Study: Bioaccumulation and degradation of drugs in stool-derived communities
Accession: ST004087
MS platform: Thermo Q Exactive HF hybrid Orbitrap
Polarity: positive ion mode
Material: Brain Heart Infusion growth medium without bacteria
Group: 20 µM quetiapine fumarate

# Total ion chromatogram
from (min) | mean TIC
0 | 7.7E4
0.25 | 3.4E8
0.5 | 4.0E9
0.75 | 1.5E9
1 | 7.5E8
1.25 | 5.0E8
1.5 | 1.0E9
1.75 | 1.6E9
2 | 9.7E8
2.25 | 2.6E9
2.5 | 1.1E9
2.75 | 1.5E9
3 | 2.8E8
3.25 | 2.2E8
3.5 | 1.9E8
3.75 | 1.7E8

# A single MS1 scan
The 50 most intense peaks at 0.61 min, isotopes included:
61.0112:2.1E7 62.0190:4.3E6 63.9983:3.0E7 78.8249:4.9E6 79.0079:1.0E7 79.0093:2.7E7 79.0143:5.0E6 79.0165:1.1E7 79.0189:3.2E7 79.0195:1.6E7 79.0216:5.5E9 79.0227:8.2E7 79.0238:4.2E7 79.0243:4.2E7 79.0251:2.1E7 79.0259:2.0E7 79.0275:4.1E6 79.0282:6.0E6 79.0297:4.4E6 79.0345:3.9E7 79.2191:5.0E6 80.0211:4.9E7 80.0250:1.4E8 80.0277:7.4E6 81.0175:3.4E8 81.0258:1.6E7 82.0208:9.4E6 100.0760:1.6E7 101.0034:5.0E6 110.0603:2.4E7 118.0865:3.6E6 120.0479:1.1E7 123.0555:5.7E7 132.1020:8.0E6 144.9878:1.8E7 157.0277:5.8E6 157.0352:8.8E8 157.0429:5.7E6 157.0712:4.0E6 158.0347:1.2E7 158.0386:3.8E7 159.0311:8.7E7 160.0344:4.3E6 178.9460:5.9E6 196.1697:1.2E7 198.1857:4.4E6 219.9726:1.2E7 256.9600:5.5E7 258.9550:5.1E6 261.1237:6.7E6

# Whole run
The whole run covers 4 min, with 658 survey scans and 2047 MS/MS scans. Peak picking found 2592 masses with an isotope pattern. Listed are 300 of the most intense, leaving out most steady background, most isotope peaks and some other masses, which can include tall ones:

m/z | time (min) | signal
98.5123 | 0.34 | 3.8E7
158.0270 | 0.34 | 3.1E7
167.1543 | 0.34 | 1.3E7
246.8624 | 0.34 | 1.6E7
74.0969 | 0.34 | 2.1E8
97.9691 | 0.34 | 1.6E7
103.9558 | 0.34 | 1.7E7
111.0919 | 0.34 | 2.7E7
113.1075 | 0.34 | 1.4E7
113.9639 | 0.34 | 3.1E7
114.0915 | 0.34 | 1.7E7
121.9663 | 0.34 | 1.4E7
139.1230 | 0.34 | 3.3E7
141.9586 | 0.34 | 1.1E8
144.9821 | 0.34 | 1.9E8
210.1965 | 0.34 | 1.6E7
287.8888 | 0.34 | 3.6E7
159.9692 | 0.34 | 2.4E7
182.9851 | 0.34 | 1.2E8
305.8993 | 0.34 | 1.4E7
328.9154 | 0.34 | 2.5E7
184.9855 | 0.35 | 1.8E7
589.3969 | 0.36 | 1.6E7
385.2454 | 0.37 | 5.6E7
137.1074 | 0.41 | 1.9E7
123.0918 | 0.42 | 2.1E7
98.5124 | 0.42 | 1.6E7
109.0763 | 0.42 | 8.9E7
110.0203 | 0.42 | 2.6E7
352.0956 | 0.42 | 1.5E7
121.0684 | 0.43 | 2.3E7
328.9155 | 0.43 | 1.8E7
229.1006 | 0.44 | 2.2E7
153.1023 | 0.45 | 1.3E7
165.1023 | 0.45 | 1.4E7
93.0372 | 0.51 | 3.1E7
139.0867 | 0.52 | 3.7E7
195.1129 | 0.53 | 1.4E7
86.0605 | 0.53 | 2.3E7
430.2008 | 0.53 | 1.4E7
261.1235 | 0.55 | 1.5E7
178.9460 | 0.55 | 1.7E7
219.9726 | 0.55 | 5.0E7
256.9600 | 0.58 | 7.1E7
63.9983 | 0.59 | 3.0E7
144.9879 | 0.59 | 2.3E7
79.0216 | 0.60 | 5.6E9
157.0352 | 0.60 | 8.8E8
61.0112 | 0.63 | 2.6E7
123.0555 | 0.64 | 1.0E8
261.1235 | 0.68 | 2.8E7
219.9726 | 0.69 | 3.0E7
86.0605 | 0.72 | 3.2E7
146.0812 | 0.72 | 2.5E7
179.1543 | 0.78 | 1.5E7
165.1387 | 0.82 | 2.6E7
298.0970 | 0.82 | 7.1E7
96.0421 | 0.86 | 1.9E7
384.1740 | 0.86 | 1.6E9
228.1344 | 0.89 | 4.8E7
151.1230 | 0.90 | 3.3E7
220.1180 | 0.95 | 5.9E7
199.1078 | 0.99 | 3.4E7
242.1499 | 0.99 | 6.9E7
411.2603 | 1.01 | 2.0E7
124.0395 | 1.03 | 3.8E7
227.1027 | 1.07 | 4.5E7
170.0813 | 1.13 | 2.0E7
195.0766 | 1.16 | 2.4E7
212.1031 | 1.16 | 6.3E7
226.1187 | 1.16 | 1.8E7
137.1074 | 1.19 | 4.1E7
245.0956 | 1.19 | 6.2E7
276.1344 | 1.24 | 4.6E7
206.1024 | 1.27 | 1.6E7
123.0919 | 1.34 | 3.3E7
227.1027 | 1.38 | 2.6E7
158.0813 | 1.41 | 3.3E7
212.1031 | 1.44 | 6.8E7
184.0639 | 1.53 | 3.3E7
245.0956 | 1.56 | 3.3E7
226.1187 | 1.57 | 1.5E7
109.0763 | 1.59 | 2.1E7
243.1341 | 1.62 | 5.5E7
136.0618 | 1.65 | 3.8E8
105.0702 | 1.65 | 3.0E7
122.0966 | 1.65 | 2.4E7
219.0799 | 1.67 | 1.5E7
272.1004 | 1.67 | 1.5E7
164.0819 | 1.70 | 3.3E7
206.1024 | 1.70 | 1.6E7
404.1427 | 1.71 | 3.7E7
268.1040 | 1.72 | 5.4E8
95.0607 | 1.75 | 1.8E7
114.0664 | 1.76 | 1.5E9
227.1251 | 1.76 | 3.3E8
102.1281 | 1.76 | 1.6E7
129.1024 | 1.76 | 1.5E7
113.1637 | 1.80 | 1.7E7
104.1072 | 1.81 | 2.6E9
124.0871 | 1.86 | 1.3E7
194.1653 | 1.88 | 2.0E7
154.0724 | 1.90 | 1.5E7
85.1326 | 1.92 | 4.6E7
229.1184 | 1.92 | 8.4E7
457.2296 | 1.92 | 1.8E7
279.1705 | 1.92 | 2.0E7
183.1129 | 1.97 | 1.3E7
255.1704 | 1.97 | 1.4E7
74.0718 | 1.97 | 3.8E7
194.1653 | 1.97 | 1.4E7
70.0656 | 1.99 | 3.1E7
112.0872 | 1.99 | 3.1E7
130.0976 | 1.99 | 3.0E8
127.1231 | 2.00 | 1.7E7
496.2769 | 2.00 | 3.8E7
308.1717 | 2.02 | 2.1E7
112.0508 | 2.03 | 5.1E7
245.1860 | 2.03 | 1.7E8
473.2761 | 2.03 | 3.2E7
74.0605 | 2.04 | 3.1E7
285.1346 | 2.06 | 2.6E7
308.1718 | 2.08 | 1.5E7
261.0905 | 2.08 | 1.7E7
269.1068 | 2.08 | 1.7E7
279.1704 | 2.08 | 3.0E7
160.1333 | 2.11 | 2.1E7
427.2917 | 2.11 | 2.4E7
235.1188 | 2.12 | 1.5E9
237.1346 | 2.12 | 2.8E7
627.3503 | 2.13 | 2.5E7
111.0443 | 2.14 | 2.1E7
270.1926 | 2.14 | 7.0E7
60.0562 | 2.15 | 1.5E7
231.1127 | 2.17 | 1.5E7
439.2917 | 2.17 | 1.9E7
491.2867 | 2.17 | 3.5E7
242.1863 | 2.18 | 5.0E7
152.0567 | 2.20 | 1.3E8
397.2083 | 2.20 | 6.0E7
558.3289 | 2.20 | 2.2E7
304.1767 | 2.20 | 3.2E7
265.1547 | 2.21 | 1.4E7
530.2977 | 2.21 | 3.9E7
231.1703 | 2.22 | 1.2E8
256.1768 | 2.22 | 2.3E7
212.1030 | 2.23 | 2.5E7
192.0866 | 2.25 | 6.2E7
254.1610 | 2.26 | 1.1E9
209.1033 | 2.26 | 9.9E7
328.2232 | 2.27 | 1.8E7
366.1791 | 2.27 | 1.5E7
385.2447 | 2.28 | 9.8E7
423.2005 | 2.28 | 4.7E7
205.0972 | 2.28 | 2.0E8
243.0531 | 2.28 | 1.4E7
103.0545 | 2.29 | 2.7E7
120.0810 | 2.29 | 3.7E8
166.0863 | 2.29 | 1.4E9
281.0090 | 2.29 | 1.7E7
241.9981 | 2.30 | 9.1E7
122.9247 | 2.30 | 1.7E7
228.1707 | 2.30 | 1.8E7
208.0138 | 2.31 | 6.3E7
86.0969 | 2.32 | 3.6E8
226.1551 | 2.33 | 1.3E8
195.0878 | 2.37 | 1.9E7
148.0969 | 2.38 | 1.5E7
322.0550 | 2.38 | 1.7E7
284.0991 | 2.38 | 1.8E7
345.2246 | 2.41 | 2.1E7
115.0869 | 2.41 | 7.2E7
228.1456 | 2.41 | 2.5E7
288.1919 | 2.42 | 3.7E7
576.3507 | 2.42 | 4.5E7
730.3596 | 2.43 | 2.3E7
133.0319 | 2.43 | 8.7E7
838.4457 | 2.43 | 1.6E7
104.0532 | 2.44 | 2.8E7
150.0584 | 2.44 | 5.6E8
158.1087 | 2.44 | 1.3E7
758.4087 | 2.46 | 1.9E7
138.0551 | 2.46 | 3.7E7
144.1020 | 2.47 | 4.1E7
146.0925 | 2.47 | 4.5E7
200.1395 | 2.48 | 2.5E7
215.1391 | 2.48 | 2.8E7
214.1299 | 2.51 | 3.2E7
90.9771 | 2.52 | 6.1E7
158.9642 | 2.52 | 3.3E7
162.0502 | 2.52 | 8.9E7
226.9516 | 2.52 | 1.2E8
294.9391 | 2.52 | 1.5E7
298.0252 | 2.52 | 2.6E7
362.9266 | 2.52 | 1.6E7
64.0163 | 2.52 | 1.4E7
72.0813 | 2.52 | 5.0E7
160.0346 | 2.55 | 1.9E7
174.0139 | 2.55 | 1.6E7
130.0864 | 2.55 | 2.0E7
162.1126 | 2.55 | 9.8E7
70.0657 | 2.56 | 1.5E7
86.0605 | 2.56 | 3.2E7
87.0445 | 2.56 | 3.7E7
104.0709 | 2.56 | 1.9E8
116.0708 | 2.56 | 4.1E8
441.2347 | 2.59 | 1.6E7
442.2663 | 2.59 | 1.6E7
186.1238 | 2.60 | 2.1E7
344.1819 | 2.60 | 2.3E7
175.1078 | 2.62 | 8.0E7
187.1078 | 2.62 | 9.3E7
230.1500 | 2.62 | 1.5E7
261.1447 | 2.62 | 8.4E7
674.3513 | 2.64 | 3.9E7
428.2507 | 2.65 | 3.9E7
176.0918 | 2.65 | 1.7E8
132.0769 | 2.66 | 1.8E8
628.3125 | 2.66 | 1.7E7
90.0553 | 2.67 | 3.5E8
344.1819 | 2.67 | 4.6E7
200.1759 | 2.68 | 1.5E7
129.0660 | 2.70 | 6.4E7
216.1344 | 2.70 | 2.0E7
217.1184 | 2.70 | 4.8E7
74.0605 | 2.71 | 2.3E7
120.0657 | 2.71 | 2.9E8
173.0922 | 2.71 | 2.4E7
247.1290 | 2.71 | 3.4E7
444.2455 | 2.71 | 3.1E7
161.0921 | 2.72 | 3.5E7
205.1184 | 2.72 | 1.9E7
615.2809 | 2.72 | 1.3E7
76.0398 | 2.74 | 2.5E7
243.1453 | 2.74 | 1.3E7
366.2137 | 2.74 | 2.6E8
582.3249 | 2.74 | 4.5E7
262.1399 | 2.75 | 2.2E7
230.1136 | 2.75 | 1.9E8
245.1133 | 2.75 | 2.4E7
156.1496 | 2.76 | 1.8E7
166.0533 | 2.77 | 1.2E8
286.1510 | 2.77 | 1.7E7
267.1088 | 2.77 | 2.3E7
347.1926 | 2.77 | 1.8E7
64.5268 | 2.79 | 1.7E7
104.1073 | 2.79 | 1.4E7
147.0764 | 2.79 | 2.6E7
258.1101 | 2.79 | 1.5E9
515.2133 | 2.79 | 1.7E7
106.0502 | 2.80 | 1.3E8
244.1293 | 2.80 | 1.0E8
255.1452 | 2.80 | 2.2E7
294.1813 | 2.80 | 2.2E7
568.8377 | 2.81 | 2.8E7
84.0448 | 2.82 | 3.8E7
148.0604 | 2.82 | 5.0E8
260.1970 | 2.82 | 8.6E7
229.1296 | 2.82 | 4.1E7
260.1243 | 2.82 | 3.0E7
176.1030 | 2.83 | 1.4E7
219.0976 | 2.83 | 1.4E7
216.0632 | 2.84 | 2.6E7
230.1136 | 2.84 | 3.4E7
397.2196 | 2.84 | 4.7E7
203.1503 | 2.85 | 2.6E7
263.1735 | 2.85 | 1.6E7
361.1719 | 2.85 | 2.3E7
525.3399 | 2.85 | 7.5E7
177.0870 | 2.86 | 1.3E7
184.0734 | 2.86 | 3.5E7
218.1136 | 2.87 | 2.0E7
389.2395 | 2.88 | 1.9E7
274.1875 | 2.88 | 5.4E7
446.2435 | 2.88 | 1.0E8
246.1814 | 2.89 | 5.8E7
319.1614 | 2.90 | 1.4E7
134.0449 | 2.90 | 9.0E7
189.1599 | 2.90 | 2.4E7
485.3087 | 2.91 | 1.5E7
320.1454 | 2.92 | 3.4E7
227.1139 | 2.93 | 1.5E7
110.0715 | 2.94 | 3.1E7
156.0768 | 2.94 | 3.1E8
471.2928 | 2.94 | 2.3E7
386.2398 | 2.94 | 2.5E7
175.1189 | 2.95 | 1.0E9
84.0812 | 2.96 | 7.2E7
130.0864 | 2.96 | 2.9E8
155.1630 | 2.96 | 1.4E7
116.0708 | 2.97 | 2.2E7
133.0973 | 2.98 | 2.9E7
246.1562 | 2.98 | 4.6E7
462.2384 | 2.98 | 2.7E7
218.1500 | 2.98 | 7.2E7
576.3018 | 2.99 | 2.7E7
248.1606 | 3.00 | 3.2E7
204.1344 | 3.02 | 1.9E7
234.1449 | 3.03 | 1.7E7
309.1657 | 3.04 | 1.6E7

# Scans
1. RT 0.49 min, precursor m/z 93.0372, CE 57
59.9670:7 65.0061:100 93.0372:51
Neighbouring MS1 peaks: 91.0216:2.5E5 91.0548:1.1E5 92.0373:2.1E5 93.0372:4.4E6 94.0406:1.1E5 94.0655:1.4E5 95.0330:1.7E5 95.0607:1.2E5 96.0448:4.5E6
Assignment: Tentatively 1-methylsulfinylethane, CCS(C)=O (C3H8OS, [M+H]+). Confidence 0.51.
Structure candidates for C3H8OS [M+H]+, most likely first: 51% 1-methylsulfinylethane, CCS(C)=O; 49% other
Fragment ions: 65.0061: CH5OS+ loss of C2H4; 93.0372: precursor

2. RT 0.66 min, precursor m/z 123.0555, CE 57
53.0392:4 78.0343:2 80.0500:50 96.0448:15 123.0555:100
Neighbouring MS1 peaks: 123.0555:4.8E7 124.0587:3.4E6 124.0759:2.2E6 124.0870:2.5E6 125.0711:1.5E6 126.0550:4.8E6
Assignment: [M+H]+, C6H6N2O, c1(C(N)=O)cccnc1, Nicotinamide [level 2] Isomers are not excluded.
Fragment ions: 53.0392: C4H5+ loss of C2H2N2O; 78.0343: C5H4N+ loss of CH3NO; 80.0500: C5H6N+ loss of HNCO; 96.0448: C5H6NO+ loss of HCN; 123.0555: precursor

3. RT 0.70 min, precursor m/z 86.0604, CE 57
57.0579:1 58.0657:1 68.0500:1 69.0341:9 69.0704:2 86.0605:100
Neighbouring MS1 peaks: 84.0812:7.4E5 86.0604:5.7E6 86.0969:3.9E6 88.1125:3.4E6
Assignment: [M+H]+ of C4H7NO; a weak lead is 2-Pyrrolidinone, OC1=NCCC1 or something close to it. Confidence 0.65.
Structure candidates, most likely first: 43% 2-Pyrrolidinone, OC1=NCCC1 as [M+H]+; 5% gamma-Aminobutyric acid, NCCCC(=O)O as [M+H-H2O]+; 52% other
Fragment ions: 58.0657: C3H8N+ loss of CO; 68.0500: C4H6N+ loss of H2O; 69.0341: C4H5O+ loss of NH3; 86.0605: precursor

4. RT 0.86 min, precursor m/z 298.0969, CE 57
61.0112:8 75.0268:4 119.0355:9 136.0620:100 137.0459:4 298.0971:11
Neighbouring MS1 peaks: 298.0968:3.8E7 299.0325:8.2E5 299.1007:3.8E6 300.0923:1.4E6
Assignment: Neutral formula C11H15N5O3S ([M+H]+); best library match 5'-methylthioadenosine, SMILES CSCC1OC(n2cnc3c(N)ncnc32)C(O)C1O.
Fragment ions: 61.0112: C2H5S+; 75.0268: C3H7S+; 119.0355: C5H3N4+; 136.0620: C5H6N5+ protonated adenine; 137.0459: C5H5N4O+; 298.0971: precursor

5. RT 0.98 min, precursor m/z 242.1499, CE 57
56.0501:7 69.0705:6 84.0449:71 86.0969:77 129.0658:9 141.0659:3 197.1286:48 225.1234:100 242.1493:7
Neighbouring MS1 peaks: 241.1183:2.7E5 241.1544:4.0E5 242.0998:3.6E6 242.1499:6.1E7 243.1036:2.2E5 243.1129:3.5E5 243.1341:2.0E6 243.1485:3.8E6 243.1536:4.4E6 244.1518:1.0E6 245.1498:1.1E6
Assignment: [M+H]+ of C11H19N3O3; a weak lead is CC(C)CC1NC(=O)C(CCC(N)=O)NC1=O or something close to it. Confidence 0.64.
Fragment ions: 56.0501: C3H6N+; 69.0705: C5H9+; 84.0449: C4H6NO+; 86.0969: C5H12N+; 129.0658: C5H9N2O2+; 197.1286: C10H17N2O2+ loss of CH3NO; 225.1234: C11H17N2O3+ loss of NH3; 242.1493: precursor

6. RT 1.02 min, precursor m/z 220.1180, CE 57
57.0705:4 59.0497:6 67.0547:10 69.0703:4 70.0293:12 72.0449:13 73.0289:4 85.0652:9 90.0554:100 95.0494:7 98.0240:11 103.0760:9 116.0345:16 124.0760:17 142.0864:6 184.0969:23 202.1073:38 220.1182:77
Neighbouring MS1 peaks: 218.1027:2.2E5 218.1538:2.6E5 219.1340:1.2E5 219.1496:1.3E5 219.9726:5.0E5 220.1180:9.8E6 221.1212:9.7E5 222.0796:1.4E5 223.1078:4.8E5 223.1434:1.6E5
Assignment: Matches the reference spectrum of pantothenic acid. Formula C9H17NO5, ion [M+H]+, structure C(CC(=O)O)NC(=O)C(O)C(C)(C)CO. Isomers are not excluded.
Fragment ions: 57.0705: C4H9+; 59.0497: C3H7O+; 67.0547: C5H7+; 69.0703: C5H9+; 70.0293: C3H4NO+; 72.0449: C3H6NO+; 73.0289: C3H5O2+; 85.0652: C5H9O+; 90.0554: C3H8NO2+; 95.0494: C6H7O+; 98.0240: C4H4NO2+; 103.0760: C5H11O2+ (piece *C(O)C(C)(C)CO); 116.0345: C4H6NO3+ (piece *C(=O)NCCC(=O)O); 124.0760: C7H10NO+; 142.0864: C7H12NO2+ loss of C2H6O3; 184.0969: C9H14NO3+ loss of 2 H2O; 202.1073: C9H16NO4+ loss of H2O; 220.1182: precursor

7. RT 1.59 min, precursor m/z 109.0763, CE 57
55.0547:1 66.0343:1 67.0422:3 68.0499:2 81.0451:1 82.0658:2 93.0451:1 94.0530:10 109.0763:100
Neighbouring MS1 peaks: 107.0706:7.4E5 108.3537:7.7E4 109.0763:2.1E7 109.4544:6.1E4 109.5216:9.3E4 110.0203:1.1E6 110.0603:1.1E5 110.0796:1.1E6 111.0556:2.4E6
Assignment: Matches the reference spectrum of 2-Ethylpyrazine. Formula C6H8N2, ion [M+H]+, structure CCc1cnccn1. Isomers are not excluded.
Fragment ions: 66.0343: C4H4N+ loss of C2H5N; 68.0499: C4H6N+ loss of C2H3N; 81.0451: C4H5N2+ loss of C2H4; 82.0658: C5H8N+ loss of HCN; 93.0451: C5H5N2+ loss of CH4; 94.0530: C5H6N2+•; 109.0763: precursor

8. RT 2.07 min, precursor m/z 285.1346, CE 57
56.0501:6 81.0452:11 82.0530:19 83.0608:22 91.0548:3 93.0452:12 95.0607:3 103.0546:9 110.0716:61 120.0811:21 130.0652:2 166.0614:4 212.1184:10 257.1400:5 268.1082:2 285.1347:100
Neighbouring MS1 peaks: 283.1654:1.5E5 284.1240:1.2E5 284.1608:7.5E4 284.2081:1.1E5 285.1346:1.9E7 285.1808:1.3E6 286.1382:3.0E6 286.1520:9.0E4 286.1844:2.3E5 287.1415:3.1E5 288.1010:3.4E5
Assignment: [M+H]+ of C15H16N4O2; a weak lead is CYCLO(-HIS-PHE), O=C1NC(Cc2cnc[nH]2)C(=O)NC1Cc1ccccc1 or something close to it. Confidence 0.69.
Fragment ions: 56.0501: C3H6N+; 81.0452: C4H5N2+; 83.0608: C4H7N2+; 91.0548: C7H7+; 93.0452: C5H5N2+; 95.0607: C5H7N2+; 103.0546: C8H7+; 110.0716: C5H8N3+; 120.0811: C8H10N+; 166.0614: C7H8N3O2+; 212.1184: C13H14N3+ loss of C2H3NO2; 257.1400: C14H17N4O+ loss of CO; 285.1347: precursor

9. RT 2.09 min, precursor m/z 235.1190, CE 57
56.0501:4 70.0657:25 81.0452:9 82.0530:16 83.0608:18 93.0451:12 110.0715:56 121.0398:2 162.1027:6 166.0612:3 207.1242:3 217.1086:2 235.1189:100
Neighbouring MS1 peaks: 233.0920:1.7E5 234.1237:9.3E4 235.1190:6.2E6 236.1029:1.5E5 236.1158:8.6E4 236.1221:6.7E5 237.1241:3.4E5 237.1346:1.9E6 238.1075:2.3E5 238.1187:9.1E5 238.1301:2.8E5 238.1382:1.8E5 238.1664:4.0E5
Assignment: [M+H]+, C11H14N4O2, O=C1NC(Cc2cnc[nH]2)C(=O)N2CCCC12, Cyclo(his-pro) [level 2].
Fragment ions: 56.0501: C3H6N+; 70.0657: C4H8N+ pyrrolinium (proline/pyrrolidine immonium); 81.0452: C4H5N2+ (piece *Cc1cnc[nH]1); 83.0608: C4H7N2+ (piece *Cc1cnc[nH]1); 93.0451: C5H5N2+; 110.0715: C5H8N3+ histidine immonium; 121.0398: C6H5N2O+; 162.1027: C9H12N3+ loss of C2H3NO2; 166.0612: C7H8N3O2+ loss of C4H7N; 207.1242: C10H15N4O+ loss of CO; 217.1086: C11H13N4O+ loss of H2O; 235.1189: precursor

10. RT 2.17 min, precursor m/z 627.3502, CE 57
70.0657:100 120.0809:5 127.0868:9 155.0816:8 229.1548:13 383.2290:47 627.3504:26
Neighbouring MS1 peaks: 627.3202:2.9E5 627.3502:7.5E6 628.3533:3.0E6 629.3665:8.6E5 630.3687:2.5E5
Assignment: [M+H]+ of C32H46N6O7; probably Isoleucine, L-prolyl-phenylalanyl-prolylglycyl-prolyl-, CCC(C)C(NC(=O)C1CCCN1C(=O)CNC(=O)C1CCCN1C(=O)C(Cc1ccccc1)NC(=O)C1CCCN1)C(=O)O or a near isomer. Confidence 0.73.
Fragment ions: 70.0657: C4H8N+; 120.0809: C8H10N+; 127.0868: C6H11N2O+; 155.0816: C7H11N2O2+; 229.1548: C11H21N2O3+; 383.2290: C18H31N4O5+; 627.3504: precursor

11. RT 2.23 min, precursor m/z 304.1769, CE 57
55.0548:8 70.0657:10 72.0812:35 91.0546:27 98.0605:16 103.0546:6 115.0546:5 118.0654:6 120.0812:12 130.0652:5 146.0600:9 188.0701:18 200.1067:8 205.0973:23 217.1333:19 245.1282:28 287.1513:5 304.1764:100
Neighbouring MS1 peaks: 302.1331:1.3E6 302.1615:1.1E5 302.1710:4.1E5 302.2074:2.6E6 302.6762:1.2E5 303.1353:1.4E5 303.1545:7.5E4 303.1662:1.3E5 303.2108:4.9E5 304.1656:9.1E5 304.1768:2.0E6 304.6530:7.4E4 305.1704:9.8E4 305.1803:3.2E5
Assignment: [M+H]+ of C15H21N5O2; probably N=C(N)NCCCC1NC(=O)C(Cc2ccccc2)NC1=O or a near isomer. Confidence 0.71. Likely class: Carboxylic acids and derivatives.
Fragment ions: 55.0548: C4H7+; 70.0657: C4H8N+; 72.0812: C4H10N+; 91.0546: C7H7+; 98.0605: C5H8NO+; 103.0546: C8H7+; 115.0546: C9H7+; 118.0654: C8H8N+; 120.0812: C8H10N+; 130.0652: C9H8N+; 146.0600: C9H8NO+; 188.0701: C9H8N4O+•; 200.1067: C13H14NO+; 205.0973: C11H13N2O2+ loss of C4H9N3; 217.1333: C13H17N2O+ loss of C2H5N3O; 287.1513: C15H19N4O2+ loss of NH3; 304.1764: precursor

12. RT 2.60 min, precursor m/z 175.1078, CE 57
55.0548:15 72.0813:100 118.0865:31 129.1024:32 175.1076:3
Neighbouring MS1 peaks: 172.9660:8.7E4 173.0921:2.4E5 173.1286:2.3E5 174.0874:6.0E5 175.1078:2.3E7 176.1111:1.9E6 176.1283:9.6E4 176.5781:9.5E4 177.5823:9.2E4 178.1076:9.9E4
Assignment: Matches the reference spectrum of Gly-Val. Formula C7H14N2O3, ion [M+H]+, structure CC(C)C(N=C(O)CN)C(=O)O.
Fragment ions: 55.0548: C4H7+; 72.0813: C4H10N+ valine immonium; 118.0865: C5H12NO2+ loss of C2H3NO; 129.1024: C6H13N2O+ loss of CH2O2; 175.1076: precursor

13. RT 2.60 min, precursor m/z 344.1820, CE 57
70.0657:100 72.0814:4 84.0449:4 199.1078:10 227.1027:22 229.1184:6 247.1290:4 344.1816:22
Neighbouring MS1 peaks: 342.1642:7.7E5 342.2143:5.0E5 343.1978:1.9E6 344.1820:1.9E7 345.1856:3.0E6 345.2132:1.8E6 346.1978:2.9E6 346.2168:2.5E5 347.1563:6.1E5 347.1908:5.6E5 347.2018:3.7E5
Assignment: [M+H]+ of C15H25N3O6; probably Pro-Glu-Val, CC(C)C(NC(=O)C(CCC(=O)O)NC(=O)C1CCCN1)C(=O)O or a near isomer. Confidence 0.77.
Fragment ions: 70.0657: C4H8N+; 72.0814: C4H10N+; 199.1078: C9H15N2O3+; 227.1027: C10H15N2O4+; 229.1184: C10H17N2O4+; 344.1816: precursor

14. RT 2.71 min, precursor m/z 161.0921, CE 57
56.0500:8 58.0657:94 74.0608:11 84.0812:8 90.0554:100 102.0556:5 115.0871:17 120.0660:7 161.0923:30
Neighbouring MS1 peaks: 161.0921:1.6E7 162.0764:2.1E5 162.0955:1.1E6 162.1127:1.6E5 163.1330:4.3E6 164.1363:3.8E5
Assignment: [M+H]+ of C6H12N2O3; probably alanyl-L-alanine, CC(N)C(=O)NC(C)C(=O)O or a near isomer. Confidence 0.71.
Fragment ions: 56.0500: C3H6N+; 58.0657: C3H8N+; 74.0608: C3H8NO+ loss of C3H5NO2; 84.0812: C5H10N+ loss of CH3NO3; 90.0554: C3H8NO2+ loss of C3H5NO; 102.0556: C4H8NO2+ loss of C2H5NO; 115.0871: C5H11N2O+ loss of CH2O2; 120.0660: C4H10NO3+ loss of C2H3N; 161.0923: precursor

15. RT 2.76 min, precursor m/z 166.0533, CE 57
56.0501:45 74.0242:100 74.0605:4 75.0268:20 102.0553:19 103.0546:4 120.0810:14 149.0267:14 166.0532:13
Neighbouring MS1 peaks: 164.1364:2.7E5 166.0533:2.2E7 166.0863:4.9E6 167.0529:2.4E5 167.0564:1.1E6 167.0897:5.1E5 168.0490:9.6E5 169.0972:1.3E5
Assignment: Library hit: Methionine sulfoxide; C5H11NO3S; [M+H]+; CS(=O)CCC(N)C(=O)O. Isomers are not excluded.
Fragment ions: 56.0501: C3H6N+; 74.0242: C2H4NO2+ loss of C3H8OS; 74.0605: C3H8NO+ loss of C2H4O2S; 102.0553: C4H8NO2+ (piece *CCC(N)C(=O)O); 149.0267: C5H9O3S+ loss of NH3; 166.0532: precursor

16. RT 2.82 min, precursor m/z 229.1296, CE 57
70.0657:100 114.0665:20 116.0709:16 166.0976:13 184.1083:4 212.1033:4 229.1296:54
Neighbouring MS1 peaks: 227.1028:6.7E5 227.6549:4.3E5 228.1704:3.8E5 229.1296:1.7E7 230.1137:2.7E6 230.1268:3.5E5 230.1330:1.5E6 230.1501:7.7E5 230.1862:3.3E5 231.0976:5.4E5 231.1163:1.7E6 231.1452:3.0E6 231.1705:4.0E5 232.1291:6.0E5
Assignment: Level 3: C9H16N4O3 | [M+H]+ | N(delta)-(5-Methyl-4-oxo-2-imidazolin-2-yl)ornithine or isomer | CC1N=C(NCCCC(N)C(=O)O)NC1=O Could also be Cc1[nH]c(NCCCC(N)C(=O)O)nc1O.
Fragment ions: 70.0657: C4H8N+; 114.0665: C4H8N3O+; 116.0709: C5H10NO2+; 166.0976: C8H12N3O+ loss of CH5NO2; 184.1083: C8H14N3O2+ loss of CH3NO; 212.1033: C9H14N3O3+ loss of NH3; 229.1296: precursor

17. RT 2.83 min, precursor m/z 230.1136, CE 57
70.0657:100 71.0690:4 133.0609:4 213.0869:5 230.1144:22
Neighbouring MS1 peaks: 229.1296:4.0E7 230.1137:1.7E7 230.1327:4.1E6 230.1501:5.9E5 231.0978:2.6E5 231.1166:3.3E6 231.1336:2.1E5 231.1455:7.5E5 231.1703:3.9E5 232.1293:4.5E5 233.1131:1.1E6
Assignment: [M+H]+ of C9H15N3O4; a weak lead is prolylasparagine, NC(=O)CC(NC(=O)C1CCCN1)C(=O)O or something close to it. Confidence 0.69. Likely class: Peptidomimetics.
Fragment ions: 70.0657: C4H8N+; 213.0869: C9H13N2O4+ loss of NH3; 230.1144: precursor

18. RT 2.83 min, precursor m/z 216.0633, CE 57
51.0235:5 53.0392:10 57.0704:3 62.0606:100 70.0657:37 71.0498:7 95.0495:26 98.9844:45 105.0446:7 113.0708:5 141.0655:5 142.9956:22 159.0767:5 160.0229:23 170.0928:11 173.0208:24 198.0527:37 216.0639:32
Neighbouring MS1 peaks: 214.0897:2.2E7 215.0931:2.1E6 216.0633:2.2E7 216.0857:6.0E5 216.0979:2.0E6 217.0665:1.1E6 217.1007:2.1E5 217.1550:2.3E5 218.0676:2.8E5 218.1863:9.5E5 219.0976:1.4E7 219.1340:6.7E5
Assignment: Likely glycerol-3-phosphoethanolamine, NCCOP(=O)(O)OCC(O)CO (C5H14NO6P, [M+H]+). Confidence 0.87.
Structure candidates for C5H14NO6P [M+H]+, most likely first: 87% glycerol-3-phosphoethanolamine, NCCOP(=O)(O)OCC(O)CO; 13% other
Fragment ions: 51.0235: C4H3+; 53.0392: C4H5+; 62.0606: C2H8NO+; 70.0657: C4H8N+; 71.0498: C4H7O+; 98.9844: H4O4P+; 173.0208: C3H10O6P+ loss of C2H5N; 198.0527: C5H13NO5P+ loss of H2O; 216.0639: precursor

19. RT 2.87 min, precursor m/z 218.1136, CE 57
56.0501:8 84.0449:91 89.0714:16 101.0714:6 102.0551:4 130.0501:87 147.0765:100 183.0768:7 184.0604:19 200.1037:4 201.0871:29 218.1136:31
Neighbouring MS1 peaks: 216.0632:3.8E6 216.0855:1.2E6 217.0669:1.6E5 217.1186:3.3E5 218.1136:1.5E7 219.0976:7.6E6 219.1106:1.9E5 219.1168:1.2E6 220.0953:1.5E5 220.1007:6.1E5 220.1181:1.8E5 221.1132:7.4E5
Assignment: [M+H]+ of C8H15N3O4; a weak lead is Alanyl-l-glutamine, CC(N)C(=O)NC(CCC(N)=O)C(=O)O or something close to it. Confidence 0.66.
Fragment ions: 56.0501: C3H6N+; 84.0449: C4H6NO+; 89.0714: C3H9N2O+; 101.0714: C4H9N2O+; 130.0501: C5H8NO3+ loss of C3H8N2O; 147.0765: C5H11N2O3+ loss of C3H5NO; 183.0768: C8H11N2O3+ loss of H2O + NH3; 200.1037: C8H14N3O3+ loss of H2O; 201.0871: C8H13N2O4+ loss of NH3; 218.1136: precursor

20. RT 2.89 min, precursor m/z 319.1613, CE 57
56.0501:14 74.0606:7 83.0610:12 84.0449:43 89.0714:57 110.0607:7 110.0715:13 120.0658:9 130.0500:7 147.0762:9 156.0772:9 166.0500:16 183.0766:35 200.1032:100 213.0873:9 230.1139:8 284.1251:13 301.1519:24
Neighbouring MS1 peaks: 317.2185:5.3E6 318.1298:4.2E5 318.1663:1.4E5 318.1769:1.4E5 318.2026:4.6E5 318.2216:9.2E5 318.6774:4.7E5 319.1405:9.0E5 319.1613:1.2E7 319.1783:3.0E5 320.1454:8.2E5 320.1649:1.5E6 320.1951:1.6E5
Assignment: [M+H]+ of C12H22N4O6; a weak lead is Ala-Gln-Thr, CC(N)C(=O)NC(CCC(N)=O)C(=O)NC(C(=O)O)C(C)O or something close to it. Confidence 0.52.
Structure candidates for C12H22N4O6 [M+H]+, most likely first: 37% Ala-Gln-Thr, CC(N)C(=O)NC(CCC(N)=O)C(=O)NC(C(=O)O)C(C)O; 63% other
Fragment ions: 56.0501: C3H6N+; 74.0606: C3H8NO+; 83.0610: C4H7N2+; 84.0449: C4H6NO+; 89.0714: C3H9N2O+; 110.0607: C6H8NO+; 110.0715: C5H8N3+; 120.0658: C4H10NO3+; 130.0500: C5H8NO3+; 147.0762: C5H11N2O3+; 156.0772: C6H10N3O2+; 166.0500: C8H8NO3+; 183.0766: C8H11N2O3+; 200.1032: C8H14N3O3+; 213.0873: C9H13N2O4+; 230.1139: C9H16N3O4+ loss of C3H7NO2; 284.1251: C12H18N3O5+ loss of H2O + NH3; 301.1519: C12H21N4O5+ loss of H2O

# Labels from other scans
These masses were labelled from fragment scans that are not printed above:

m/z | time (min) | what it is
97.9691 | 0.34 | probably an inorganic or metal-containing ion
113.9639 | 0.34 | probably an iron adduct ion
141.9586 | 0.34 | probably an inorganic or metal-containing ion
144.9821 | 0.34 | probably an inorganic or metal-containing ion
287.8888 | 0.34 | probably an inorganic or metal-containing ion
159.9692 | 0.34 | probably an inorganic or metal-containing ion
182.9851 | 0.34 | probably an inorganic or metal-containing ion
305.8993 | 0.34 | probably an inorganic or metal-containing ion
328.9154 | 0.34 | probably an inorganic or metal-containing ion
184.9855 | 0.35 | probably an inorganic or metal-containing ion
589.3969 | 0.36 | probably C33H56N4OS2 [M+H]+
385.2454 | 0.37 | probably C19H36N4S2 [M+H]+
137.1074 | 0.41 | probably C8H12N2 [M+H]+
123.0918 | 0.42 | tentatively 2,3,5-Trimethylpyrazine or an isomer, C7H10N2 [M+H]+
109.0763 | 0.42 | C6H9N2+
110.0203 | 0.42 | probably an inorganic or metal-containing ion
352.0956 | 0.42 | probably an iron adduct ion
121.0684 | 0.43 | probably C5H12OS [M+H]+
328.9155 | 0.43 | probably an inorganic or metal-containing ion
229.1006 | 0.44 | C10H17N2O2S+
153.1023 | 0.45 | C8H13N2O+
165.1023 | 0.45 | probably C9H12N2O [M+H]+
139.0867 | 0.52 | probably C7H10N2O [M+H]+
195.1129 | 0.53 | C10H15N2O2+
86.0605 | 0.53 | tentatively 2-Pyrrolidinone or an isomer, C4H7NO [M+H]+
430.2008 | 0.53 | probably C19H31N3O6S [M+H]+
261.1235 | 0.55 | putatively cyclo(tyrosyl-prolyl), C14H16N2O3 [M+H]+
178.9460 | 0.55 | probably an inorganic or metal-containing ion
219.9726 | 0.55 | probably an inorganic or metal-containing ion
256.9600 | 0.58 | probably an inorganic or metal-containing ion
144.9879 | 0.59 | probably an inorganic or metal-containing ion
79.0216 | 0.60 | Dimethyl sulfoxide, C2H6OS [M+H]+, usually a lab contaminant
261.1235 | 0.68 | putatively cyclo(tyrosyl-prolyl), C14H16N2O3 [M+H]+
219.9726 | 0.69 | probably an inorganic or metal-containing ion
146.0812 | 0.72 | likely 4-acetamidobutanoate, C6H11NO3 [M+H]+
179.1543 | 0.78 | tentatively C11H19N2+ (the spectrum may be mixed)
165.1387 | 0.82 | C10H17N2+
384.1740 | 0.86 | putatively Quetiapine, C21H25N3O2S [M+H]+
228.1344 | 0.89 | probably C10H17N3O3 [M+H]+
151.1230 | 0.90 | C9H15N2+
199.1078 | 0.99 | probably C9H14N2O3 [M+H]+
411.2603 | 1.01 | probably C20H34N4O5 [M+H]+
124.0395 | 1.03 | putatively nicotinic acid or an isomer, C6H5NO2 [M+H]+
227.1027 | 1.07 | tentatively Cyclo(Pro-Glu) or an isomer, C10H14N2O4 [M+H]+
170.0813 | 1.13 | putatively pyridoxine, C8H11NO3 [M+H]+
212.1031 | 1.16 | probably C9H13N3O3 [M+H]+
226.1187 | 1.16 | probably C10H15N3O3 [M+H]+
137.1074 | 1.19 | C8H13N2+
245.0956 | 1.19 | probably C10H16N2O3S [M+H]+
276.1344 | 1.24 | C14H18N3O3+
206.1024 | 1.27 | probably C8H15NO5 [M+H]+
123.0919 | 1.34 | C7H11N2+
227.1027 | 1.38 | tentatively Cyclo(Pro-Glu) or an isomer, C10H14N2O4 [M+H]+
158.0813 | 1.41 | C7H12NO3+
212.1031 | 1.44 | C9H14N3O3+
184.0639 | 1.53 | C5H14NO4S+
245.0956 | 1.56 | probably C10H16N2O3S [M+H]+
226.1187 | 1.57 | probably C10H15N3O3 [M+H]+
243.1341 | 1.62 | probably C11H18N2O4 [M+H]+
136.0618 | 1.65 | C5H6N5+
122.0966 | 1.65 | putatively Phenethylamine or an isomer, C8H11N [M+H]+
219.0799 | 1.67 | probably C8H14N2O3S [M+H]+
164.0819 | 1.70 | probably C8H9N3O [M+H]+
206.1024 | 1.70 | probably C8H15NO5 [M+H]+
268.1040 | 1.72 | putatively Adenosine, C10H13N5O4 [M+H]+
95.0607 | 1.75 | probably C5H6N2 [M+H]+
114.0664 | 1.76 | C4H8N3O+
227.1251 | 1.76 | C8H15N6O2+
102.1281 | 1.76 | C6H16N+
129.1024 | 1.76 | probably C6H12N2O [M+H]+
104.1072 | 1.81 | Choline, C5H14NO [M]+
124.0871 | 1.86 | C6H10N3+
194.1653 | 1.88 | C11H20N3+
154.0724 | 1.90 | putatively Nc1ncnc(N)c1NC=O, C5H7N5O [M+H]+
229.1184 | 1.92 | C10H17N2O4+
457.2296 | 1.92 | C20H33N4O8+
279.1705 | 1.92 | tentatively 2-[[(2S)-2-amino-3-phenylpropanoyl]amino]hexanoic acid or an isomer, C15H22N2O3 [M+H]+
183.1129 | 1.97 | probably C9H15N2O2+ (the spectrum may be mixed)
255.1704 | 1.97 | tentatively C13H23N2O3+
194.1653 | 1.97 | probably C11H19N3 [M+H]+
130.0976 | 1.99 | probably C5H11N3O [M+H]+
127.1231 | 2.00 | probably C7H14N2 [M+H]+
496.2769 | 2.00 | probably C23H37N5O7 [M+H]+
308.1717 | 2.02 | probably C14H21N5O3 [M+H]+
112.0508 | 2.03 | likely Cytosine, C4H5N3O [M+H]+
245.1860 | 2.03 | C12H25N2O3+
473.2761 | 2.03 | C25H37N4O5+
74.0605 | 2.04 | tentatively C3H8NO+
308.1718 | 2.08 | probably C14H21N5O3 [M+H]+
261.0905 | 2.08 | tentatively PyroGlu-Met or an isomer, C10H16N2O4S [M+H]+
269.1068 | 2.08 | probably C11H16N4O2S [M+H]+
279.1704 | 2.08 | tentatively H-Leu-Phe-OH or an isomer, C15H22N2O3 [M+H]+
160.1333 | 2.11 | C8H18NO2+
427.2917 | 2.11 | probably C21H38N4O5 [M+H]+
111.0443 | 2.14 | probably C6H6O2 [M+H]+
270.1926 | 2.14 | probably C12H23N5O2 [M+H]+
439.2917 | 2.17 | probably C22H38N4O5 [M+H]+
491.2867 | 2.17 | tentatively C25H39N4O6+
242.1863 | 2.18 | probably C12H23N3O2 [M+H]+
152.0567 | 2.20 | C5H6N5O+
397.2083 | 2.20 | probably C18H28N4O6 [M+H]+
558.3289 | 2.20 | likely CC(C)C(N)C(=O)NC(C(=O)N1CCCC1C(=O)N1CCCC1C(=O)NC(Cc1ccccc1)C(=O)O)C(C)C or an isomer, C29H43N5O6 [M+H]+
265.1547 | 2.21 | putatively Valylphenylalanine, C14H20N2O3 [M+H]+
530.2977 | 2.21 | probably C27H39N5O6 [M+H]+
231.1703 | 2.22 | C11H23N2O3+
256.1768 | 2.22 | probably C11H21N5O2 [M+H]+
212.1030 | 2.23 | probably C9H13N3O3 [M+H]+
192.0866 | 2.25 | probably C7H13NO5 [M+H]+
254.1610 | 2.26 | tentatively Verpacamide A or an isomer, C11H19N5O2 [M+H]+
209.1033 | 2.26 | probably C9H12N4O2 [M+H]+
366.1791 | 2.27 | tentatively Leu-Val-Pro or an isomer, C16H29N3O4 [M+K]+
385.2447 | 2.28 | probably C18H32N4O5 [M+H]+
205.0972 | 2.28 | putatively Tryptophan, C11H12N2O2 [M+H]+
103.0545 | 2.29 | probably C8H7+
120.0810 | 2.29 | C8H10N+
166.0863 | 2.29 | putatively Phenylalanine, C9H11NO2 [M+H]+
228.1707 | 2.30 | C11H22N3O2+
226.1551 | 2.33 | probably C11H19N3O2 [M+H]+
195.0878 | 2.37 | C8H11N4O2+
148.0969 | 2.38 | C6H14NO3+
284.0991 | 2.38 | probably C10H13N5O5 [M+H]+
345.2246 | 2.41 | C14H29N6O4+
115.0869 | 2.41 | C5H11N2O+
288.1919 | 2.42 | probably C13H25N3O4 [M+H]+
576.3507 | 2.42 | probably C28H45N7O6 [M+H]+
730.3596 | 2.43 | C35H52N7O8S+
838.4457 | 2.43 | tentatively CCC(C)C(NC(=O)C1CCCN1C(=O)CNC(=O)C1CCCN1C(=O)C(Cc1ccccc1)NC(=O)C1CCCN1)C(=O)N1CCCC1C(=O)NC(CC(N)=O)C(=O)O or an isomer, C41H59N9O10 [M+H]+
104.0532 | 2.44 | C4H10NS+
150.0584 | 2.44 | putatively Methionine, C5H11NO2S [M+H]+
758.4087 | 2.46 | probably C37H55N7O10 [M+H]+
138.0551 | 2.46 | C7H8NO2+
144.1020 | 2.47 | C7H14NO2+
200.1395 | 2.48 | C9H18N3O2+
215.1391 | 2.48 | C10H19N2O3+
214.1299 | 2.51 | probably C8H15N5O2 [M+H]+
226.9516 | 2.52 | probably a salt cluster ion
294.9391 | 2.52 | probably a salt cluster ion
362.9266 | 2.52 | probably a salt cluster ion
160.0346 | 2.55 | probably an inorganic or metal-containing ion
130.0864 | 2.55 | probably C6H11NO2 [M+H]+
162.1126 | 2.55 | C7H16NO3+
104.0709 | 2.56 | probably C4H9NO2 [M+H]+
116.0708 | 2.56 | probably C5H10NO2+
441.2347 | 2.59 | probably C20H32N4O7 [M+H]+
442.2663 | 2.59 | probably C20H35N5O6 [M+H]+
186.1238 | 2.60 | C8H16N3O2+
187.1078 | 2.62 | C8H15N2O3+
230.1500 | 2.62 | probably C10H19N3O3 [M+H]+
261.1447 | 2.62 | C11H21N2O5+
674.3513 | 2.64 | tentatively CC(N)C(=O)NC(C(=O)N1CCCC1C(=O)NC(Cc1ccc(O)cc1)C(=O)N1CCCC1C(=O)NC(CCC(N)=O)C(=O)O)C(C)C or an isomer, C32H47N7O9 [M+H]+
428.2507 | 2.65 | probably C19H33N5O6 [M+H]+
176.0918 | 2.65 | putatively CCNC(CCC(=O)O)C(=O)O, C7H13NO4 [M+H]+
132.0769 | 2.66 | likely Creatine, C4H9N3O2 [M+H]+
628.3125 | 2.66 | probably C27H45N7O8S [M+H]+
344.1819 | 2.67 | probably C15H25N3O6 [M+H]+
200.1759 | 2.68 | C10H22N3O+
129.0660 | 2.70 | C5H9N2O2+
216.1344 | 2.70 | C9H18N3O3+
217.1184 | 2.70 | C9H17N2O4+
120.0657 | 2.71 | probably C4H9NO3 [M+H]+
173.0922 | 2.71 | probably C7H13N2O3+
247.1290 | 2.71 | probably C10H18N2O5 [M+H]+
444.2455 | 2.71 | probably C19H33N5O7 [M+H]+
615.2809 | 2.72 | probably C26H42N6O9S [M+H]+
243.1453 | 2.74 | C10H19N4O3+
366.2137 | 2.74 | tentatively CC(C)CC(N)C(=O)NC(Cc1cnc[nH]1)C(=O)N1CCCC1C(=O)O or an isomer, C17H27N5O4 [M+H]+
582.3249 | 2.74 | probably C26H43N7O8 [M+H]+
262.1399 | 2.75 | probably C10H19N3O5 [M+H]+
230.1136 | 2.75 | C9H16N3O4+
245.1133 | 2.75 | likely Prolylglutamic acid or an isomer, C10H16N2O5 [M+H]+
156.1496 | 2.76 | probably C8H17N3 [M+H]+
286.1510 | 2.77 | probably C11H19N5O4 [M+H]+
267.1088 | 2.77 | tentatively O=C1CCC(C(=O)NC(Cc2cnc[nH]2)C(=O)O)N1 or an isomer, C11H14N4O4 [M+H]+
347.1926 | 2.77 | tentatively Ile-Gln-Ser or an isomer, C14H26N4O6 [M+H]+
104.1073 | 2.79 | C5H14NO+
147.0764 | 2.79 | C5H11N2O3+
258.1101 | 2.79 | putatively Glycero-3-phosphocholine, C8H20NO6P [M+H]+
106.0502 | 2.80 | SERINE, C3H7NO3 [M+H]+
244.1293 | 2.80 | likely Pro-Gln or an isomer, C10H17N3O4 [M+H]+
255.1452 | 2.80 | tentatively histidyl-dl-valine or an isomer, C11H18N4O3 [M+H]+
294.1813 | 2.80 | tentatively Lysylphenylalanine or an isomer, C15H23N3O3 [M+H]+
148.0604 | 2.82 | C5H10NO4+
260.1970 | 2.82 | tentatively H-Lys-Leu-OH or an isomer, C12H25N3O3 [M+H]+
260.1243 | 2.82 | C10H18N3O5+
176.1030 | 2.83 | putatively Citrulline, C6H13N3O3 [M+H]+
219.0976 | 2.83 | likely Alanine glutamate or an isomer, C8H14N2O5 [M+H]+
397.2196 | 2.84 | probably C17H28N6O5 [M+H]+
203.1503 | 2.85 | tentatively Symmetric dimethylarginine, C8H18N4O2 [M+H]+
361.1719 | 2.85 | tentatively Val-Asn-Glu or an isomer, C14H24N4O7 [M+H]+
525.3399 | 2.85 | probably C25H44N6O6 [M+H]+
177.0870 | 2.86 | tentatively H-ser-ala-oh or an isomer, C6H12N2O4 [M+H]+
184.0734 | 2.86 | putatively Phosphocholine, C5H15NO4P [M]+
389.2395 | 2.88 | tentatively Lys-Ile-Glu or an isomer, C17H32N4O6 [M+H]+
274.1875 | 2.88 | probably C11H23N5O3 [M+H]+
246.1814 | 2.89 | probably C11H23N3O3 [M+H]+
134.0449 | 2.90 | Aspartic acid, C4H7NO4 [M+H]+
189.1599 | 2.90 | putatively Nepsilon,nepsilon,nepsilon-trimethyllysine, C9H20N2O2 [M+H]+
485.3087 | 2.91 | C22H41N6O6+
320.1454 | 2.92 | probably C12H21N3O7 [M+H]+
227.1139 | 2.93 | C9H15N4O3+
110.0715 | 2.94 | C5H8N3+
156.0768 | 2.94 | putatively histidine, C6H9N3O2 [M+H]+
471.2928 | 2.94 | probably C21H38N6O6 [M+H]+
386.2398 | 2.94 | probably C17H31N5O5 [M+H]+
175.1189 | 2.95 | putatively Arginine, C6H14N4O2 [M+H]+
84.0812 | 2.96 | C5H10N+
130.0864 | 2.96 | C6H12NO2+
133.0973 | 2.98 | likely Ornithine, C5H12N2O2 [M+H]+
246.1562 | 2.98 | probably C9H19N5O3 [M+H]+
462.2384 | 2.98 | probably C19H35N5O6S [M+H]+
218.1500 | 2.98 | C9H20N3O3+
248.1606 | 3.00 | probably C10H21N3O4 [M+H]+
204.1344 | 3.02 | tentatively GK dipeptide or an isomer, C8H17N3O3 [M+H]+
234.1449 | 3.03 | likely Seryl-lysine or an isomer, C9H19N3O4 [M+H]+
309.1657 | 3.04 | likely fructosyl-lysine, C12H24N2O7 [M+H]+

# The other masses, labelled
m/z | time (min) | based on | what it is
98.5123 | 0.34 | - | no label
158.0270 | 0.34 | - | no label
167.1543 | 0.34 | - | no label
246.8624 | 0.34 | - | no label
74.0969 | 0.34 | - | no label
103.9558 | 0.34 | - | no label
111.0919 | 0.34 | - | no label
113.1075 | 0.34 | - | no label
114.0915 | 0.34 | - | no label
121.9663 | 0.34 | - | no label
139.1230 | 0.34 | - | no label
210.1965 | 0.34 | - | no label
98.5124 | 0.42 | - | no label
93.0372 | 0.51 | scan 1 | tentatively 1-methylsulfinylethane, C3H8OS [M+H]+
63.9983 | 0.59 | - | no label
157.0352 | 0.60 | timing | probably [2M+H]+ of the molecule that gives 79.0216 (Dimethyl sulfoxide), usually a lab contaminant
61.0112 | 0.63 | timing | probably [M+H-H2O]+ of the molecule that gives 79.0216 (Dimethyl sulfoxide), usually a lab contaminant
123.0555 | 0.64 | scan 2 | putatively Nicotinamide, C6H6N2O [M+H]+
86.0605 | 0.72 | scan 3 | tentatively 2-Pyrrolidinone or an isomer, C4H7NO [M+H]+
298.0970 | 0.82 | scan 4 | putatively 5'-methylthioadenosine, C11H15N5O3S [M+H]+
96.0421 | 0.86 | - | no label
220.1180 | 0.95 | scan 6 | putatively pantothenic acid, C9H17NO5 [M+H]+
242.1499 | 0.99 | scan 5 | tentatively CC(C)CC1NC(=O)C(CCC(N)=O)NC1=O or an isomer, C11H19N3O3 [M+H]+
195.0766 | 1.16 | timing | probably [M+H-NH3]+ of the molecule that gives 212.1031 (C9H13N3O3)
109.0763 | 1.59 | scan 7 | putatively 2-Ethylpyrazine, C6H8N2 [M+H]+
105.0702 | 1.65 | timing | probably [M+H-NH3]+ of the molecule that gives 122.0966 (putatively Phenethylamine or an isomer)
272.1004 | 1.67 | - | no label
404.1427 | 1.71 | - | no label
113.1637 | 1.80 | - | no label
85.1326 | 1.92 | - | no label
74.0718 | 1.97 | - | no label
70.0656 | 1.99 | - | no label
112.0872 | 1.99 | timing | probably [M+H-H2O]+ of the molecule that gives 130.0976 (C5H11N3O)
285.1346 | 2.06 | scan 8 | tentatively CYCLO(-HIS-PHE) or an isomer, C15H16N4O2 [M+H]+
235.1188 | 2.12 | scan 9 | putatively Cyclo(his-pro), C11H14N4O2 [M+H]+
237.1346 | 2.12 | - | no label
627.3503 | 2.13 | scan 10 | likely Isoleucine, L-prolyl-phenylalanyl-prolylglycyl-prolyl- or an isomer, C32H46N6O7 [M+H]+
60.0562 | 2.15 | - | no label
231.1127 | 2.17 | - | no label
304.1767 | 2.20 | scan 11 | likely N=C(N)NCCCC1NC(=O)C(Cc2ccccc2)NC1=O or an isomer, C15H21N5O2 [M+H]+
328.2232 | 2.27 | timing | probably [M+H]+ of the molecule that gives 366.1791 (tentatively Leu-Val-Pro or an isomer)
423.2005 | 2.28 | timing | probably [M+K]+ of the molecule that gives 385.2447 (C18H32N4O5)
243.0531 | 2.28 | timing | probably [M+K]+ of the molecule that gives 205.0972 (putatively Tryptophan)
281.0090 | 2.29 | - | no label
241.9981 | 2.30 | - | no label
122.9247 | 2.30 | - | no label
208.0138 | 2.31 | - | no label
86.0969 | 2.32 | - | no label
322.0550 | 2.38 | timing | probably [M+K]+ of the molecule that gives 284.0991 (C10H13N5O5)
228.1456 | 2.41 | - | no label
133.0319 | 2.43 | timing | probably [M+H-NH3]+ of the molecule that gives 150.0584 (putatively Methionine)
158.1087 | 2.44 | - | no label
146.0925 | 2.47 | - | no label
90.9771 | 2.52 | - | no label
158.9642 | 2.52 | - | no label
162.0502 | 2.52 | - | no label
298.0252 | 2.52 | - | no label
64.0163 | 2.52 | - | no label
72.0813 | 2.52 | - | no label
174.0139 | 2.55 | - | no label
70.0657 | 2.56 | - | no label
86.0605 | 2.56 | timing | probably [M+H-H2O]+ of the molecule that gives 104.0709 (C4H9NO2)
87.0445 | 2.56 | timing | probably [M+H-NH3]+ of the molecule that gives 104.0709 (C4H9NO2)
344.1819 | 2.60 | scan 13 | likely Pro-Glu-Val or an isomer, C15H25N3O6 [M+H]+
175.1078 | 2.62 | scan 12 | putatively Gly-Val, C7H14N2O3 [M+H]+
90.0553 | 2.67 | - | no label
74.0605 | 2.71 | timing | probably an in-source fragment of the molecule that gives 161.0921 (likely alanyl-L-alanine or an isomer)
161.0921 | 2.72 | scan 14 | likely alanyl-L-alanine or an isomer, C6H12N2O3 [M+H]+
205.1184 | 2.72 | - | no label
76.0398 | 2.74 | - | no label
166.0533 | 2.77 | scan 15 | putatively Methionine sulfoxide, C5H11NO3S [M+H]+
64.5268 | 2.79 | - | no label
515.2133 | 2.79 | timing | probably [2M+H]+ of the molecule that gives 258.1101 (putatively Glycero-3-phosphocholine)
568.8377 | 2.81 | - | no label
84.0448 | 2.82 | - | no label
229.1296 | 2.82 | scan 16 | tentatively N(delta)-(5-Methyl-4-oxo-2-imidazolin-2-yl)ornithine or an isomer, C9H16N4O3 [M+H]+
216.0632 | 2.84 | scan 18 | likely glycerol-3-phosphoethanolamine, C5H14NO6P [M+H]+
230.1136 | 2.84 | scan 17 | tentatively prolylasparagine or an isomer, C9H15N3O4 [M+H]+
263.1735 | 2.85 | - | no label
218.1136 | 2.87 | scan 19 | tentatively Alanyl-l-glutamine or an isomer, C8H15N3O4 [M+H]+
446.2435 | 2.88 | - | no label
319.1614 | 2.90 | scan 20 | tentatively Ala-Gln-Thr or an isomer, C12H22N4O6 [M+H]+
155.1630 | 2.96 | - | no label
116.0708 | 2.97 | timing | probably [M+H-NH3]+ of the molecule that gives 133.0973 (likely Ornithine)
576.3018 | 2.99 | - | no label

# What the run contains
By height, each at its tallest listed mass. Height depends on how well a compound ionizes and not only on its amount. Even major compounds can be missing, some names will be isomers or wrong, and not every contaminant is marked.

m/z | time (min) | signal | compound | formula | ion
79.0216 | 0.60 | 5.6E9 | Dimethyl sulfoxide, usually a lab contaminant | C2H6OS | [M+H]+
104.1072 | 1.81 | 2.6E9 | Choline | C5H14NO | [M]+
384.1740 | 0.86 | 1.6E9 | putatively Quetiapine | C21H25N3O2S | [M+H]+
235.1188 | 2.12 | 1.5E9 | putatively Cyclo(his-pro) | C11H14N4O2 | [M+H]+
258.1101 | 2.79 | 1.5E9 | putatively Glycero-3-phosphocholine | C8H20NO6P | [M+H]+
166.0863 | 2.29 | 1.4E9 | putatively Phenylalanine | C9H11NO2 | [M+H]+
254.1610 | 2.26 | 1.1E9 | tentatively Verpacamide A or an isomer | C11H19N5O2 | [M+H]+
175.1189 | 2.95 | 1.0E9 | putatively Arginine | C6H14N4O2 | [M+H]+
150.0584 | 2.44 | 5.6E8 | putatively Methionine | C5H11NO2S | [M+H]+
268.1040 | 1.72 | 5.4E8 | putatively Adenosine | C10H13N5O4 | [M+H]+
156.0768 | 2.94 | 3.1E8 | putatively histidine | C6H9N3O2 | [M+H]+
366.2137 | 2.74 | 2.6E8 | tentatively CC(C)CC(N)C(=O)NC(Cc1cnc[nH]1)C(=O)N1CCCC1C(=O)O or an isomer | C17H27N5O4 | [M+H]+
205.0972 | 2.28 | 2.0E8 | putatively Tryptophan | C11H12N2O2 | [M+H]+
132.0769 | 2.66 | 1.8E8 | likely Creatine | C4H9N3O2 | [M+H]+
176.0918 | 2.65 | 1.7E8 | putatively CCNC(CCC(=O)O)C(=O)O | C7H13NO4 | [M+H]+
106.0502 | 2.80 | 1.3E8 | SERINE | C3H7NO3 | [M+H]+
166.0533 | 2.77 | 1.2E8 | putatively Methionine sulfoxide | C5H11NO3S | [M+H]+
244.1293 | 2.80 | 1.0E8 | likely Pro-Gln or an isomer | C10H17N3O4 | [M+H]+
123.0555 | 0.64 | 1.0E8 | putatively Nicotinamide | C6H6N2O | [M+H]+
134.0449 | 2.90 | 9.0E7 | Aspartic acid | C4H7NO4 | [M+H]+
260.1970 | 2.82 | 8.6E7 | tentatively H-Lys-Leu-OH or an isomer | C12H25N3O3 | [M+H]+
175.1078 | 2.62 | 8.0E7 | putatively Gly-Val | C7H14N2O3 | [M+H]+
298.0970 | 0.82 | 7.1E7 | putatively 5'-methylthioadenosine | C11H15N5O3S | [M+H]+
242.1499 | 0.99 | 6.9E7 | tentatively CC(C)CC1NC(=O)C(CCC(N)=O)NC1=O or an isomer | C11H19N3O3 | [M+H]+
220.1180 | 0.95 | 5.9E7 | putatively pantothenic acid | C9H17NO5 | [M+H]+
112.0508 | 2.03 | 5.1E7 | likely Cytosine | C4H5N3O | [M+H]+
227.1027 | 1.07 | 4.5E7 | tentatively Cyclo(Pro-Glu) or an isomer | C10H14N2O4 | [M+H]+
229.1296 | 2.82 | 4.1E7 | tentatively N(delta)-(5-Methyl-4-oxo-2-imidazolin-2-yl)ornithine or an isomer | C9H16N4O3 | [M+H]+
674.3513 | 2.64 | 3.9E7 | tentatively CC(N)C(=O)NC(C(=O)N1CCCC1C(=O)NC(Cc1ccc(O)cc1)C(=O)N1CCCC1C(=O)NC(CCC(N)=O)C(=O)O)C(C)C or an isomer | C32H47N7O9 | [M+H]+
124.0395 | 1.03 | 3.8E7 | putatively nicotinic acid or an isomer | C6H5NO2 | [M+H]+
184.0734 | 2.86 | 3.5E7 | putatively Phosphocholine | C5H15NO4P | [M]+
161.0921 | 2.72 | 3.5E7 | likely alanyl-L-alanine or an isomer | C6H12N2O3 | [M+H]+
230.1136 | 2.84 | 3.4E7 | tentatively prolylasparagine or an isomer | C9H15N3O4 | [M+H]+
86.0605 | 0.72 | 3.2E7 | tentatively 2-Pyrrolidinone or an isomer | C4H7NO | [M+H]+
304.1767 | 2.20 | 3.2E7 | likely N=C(N)NCCCC1NC(=O)C(Cc2ccccc2)NC1=O or an isomer | C15H21N5O2 | [M+H]+
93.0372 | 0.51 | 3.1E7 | tentatively 1-methylsulfinylethane | C3H8OS | [M+H]+
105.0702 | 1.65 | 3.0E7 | putatively Phenethylamine or an isomer | C8H11N | probably [M+H-NH3]+
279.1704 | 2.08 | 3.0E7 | tentatively H-Leu-Phe-OH or an isomer | C15H22N2O3 | [M+H]+
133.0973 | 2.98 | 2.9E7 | likely Ornithine | C5H12N2O2 | [M+H]+
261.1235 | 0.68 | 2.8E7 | putatively cyclo(tyrosyl-prolyl) | C14H16N2O3 | [M+H]+
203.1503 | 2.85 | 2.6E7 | tentatively Symmetric dimethylarginine | C8H18N4O2 | [M+H]+
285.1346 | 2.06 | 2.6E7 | tentatively CYCLO(-HIS-PHE) or an isomer | C15H16N4O2 | [M+H]+
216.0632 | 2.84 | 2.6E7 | likely glycerol-3-phosphoethanolamine | C5H14NO6P | [M+H]+
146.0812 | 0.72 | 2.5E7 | likely 4-acetamidobutanoate | C6H11NO3 | [M+H]+
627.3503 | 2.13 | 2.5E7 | likely Isoleucine, L-prolyl-phenylalanyl-prolylglycyl-prolyl- or an isomer | C32H46N6O7 | [M+H]+
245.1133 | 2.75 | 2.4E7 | likely Prolylglutamic acid or an isomer | C10H16N2O5 | [M+H]+
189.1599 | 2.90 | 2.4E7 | putatively Nepsilon,nepsilon,nepsilon-trimethyllysine | C9H20N2O2 | [M+H]+
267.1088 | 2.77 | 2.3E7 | tentatively O=C1CCC(C(=O)NC(Cc2cnc[nH]2)C(=O)O)N1 or an isomer | C11H14N4O4 | [M+H]+
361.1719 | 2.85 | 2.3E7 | tentatively Val-Asn-Glu or an isomer | C14H24N4O7 | [M+H]+
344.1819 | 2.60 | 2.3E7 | likely Pro-Glu-Val or an isomer | C15H25N3O6 | [M+H]+
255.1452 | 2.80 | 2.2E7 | tentatively histidyl-dl-valine or an isomer | C11H18N4O3 | [M+H]+
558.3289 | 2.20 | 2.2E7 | likely CC(C)C(N)C(=O)NC(C(=O)N1CCCC1C(=O)N1CCCC1C(=O)NC(Cc1ccccc1)C(=O)O)C(C)C or an isomer | C29H43N5O6 | [M+H]+
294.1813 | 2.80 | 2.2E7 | tentatively Lysylphenylalanine or an isomer | C15H23N3O3 | [M+H]+
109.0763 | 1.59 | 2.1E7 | putatively 2-Ethylpyrazine | C6H8N2 | [M+H]+
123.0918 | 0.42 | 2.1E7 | tentatively 2,3,5-Trimethylpyrazine or an isomer | C7H10N2 | [M+H]+
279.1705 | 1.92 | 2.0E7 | tentatively 2-[[(2S)-2-amino-3-phenylpropanoyl]amino]hexanoic acid or an isomer | C15H22N2O3 | [M+H]+
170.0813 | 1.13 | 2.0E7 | putatively pyridoxine | C8H11NO3 | [M+H]+
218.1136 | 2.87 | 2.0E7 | tentatively Alanyl-l-glutamine or an isomer | C8H15N3O4 | [M+H]+
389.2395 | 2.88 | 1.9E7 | tentatively Lys-Ile-Glu or an isomer | C17H32N4O6 | [M+H]+
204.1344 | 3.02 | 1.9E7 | tentatively GK dipeptide or an isomer | C8H17N3O3 | [M+H]+
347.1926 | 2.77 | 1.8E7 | tentatively Ile-Gln-Ser or an isomer | C14H26N4O6 | [M+H]+
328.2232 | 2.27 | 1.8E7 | tentatively Leu-Val-Pro or an isomer | C16H29N3O4 | probably [M+H]+
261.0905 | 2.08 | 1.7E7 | tentatively PyroGlu-Met or an isomer | C10H16N2O4S | [M+H]+
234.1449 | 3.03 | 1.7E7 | likely Seryl-lysine or an isomer | C9H19N3O4 | [M+H]+
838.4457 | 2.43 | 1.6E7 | tentatively CCC(C)C(NC(=O)C1CCCN1C(=O)CNC(=O)C1CCCN1C(=O)C(Cc1ccccc1)NC(=O)C1CCCN1)C(=O)N1CCCC1C(=O)NC(CC(N)=O)C(=O)O or an isomer | C41H59N9O10 | [M+H]+
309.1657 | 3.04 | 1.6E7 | likely fructosyl-lysine | C12H24N2O7 | [M+H]+
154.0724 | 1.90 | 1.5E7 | putatively Nc1ncnc(N)c1NC=O | C5H7N5O | [M+H]+
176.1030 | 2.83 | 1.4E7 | putatively Citrulline | C6H13N3O3 | [M+H]+
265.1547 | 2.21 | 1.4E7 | putatively Valylphenylalanine | C14H20N2O3 | [M+H]+
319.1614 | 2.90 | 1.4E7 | tentatively Ala-Gln-Thr or an isomer | C12H22N4O6 | [M+H]+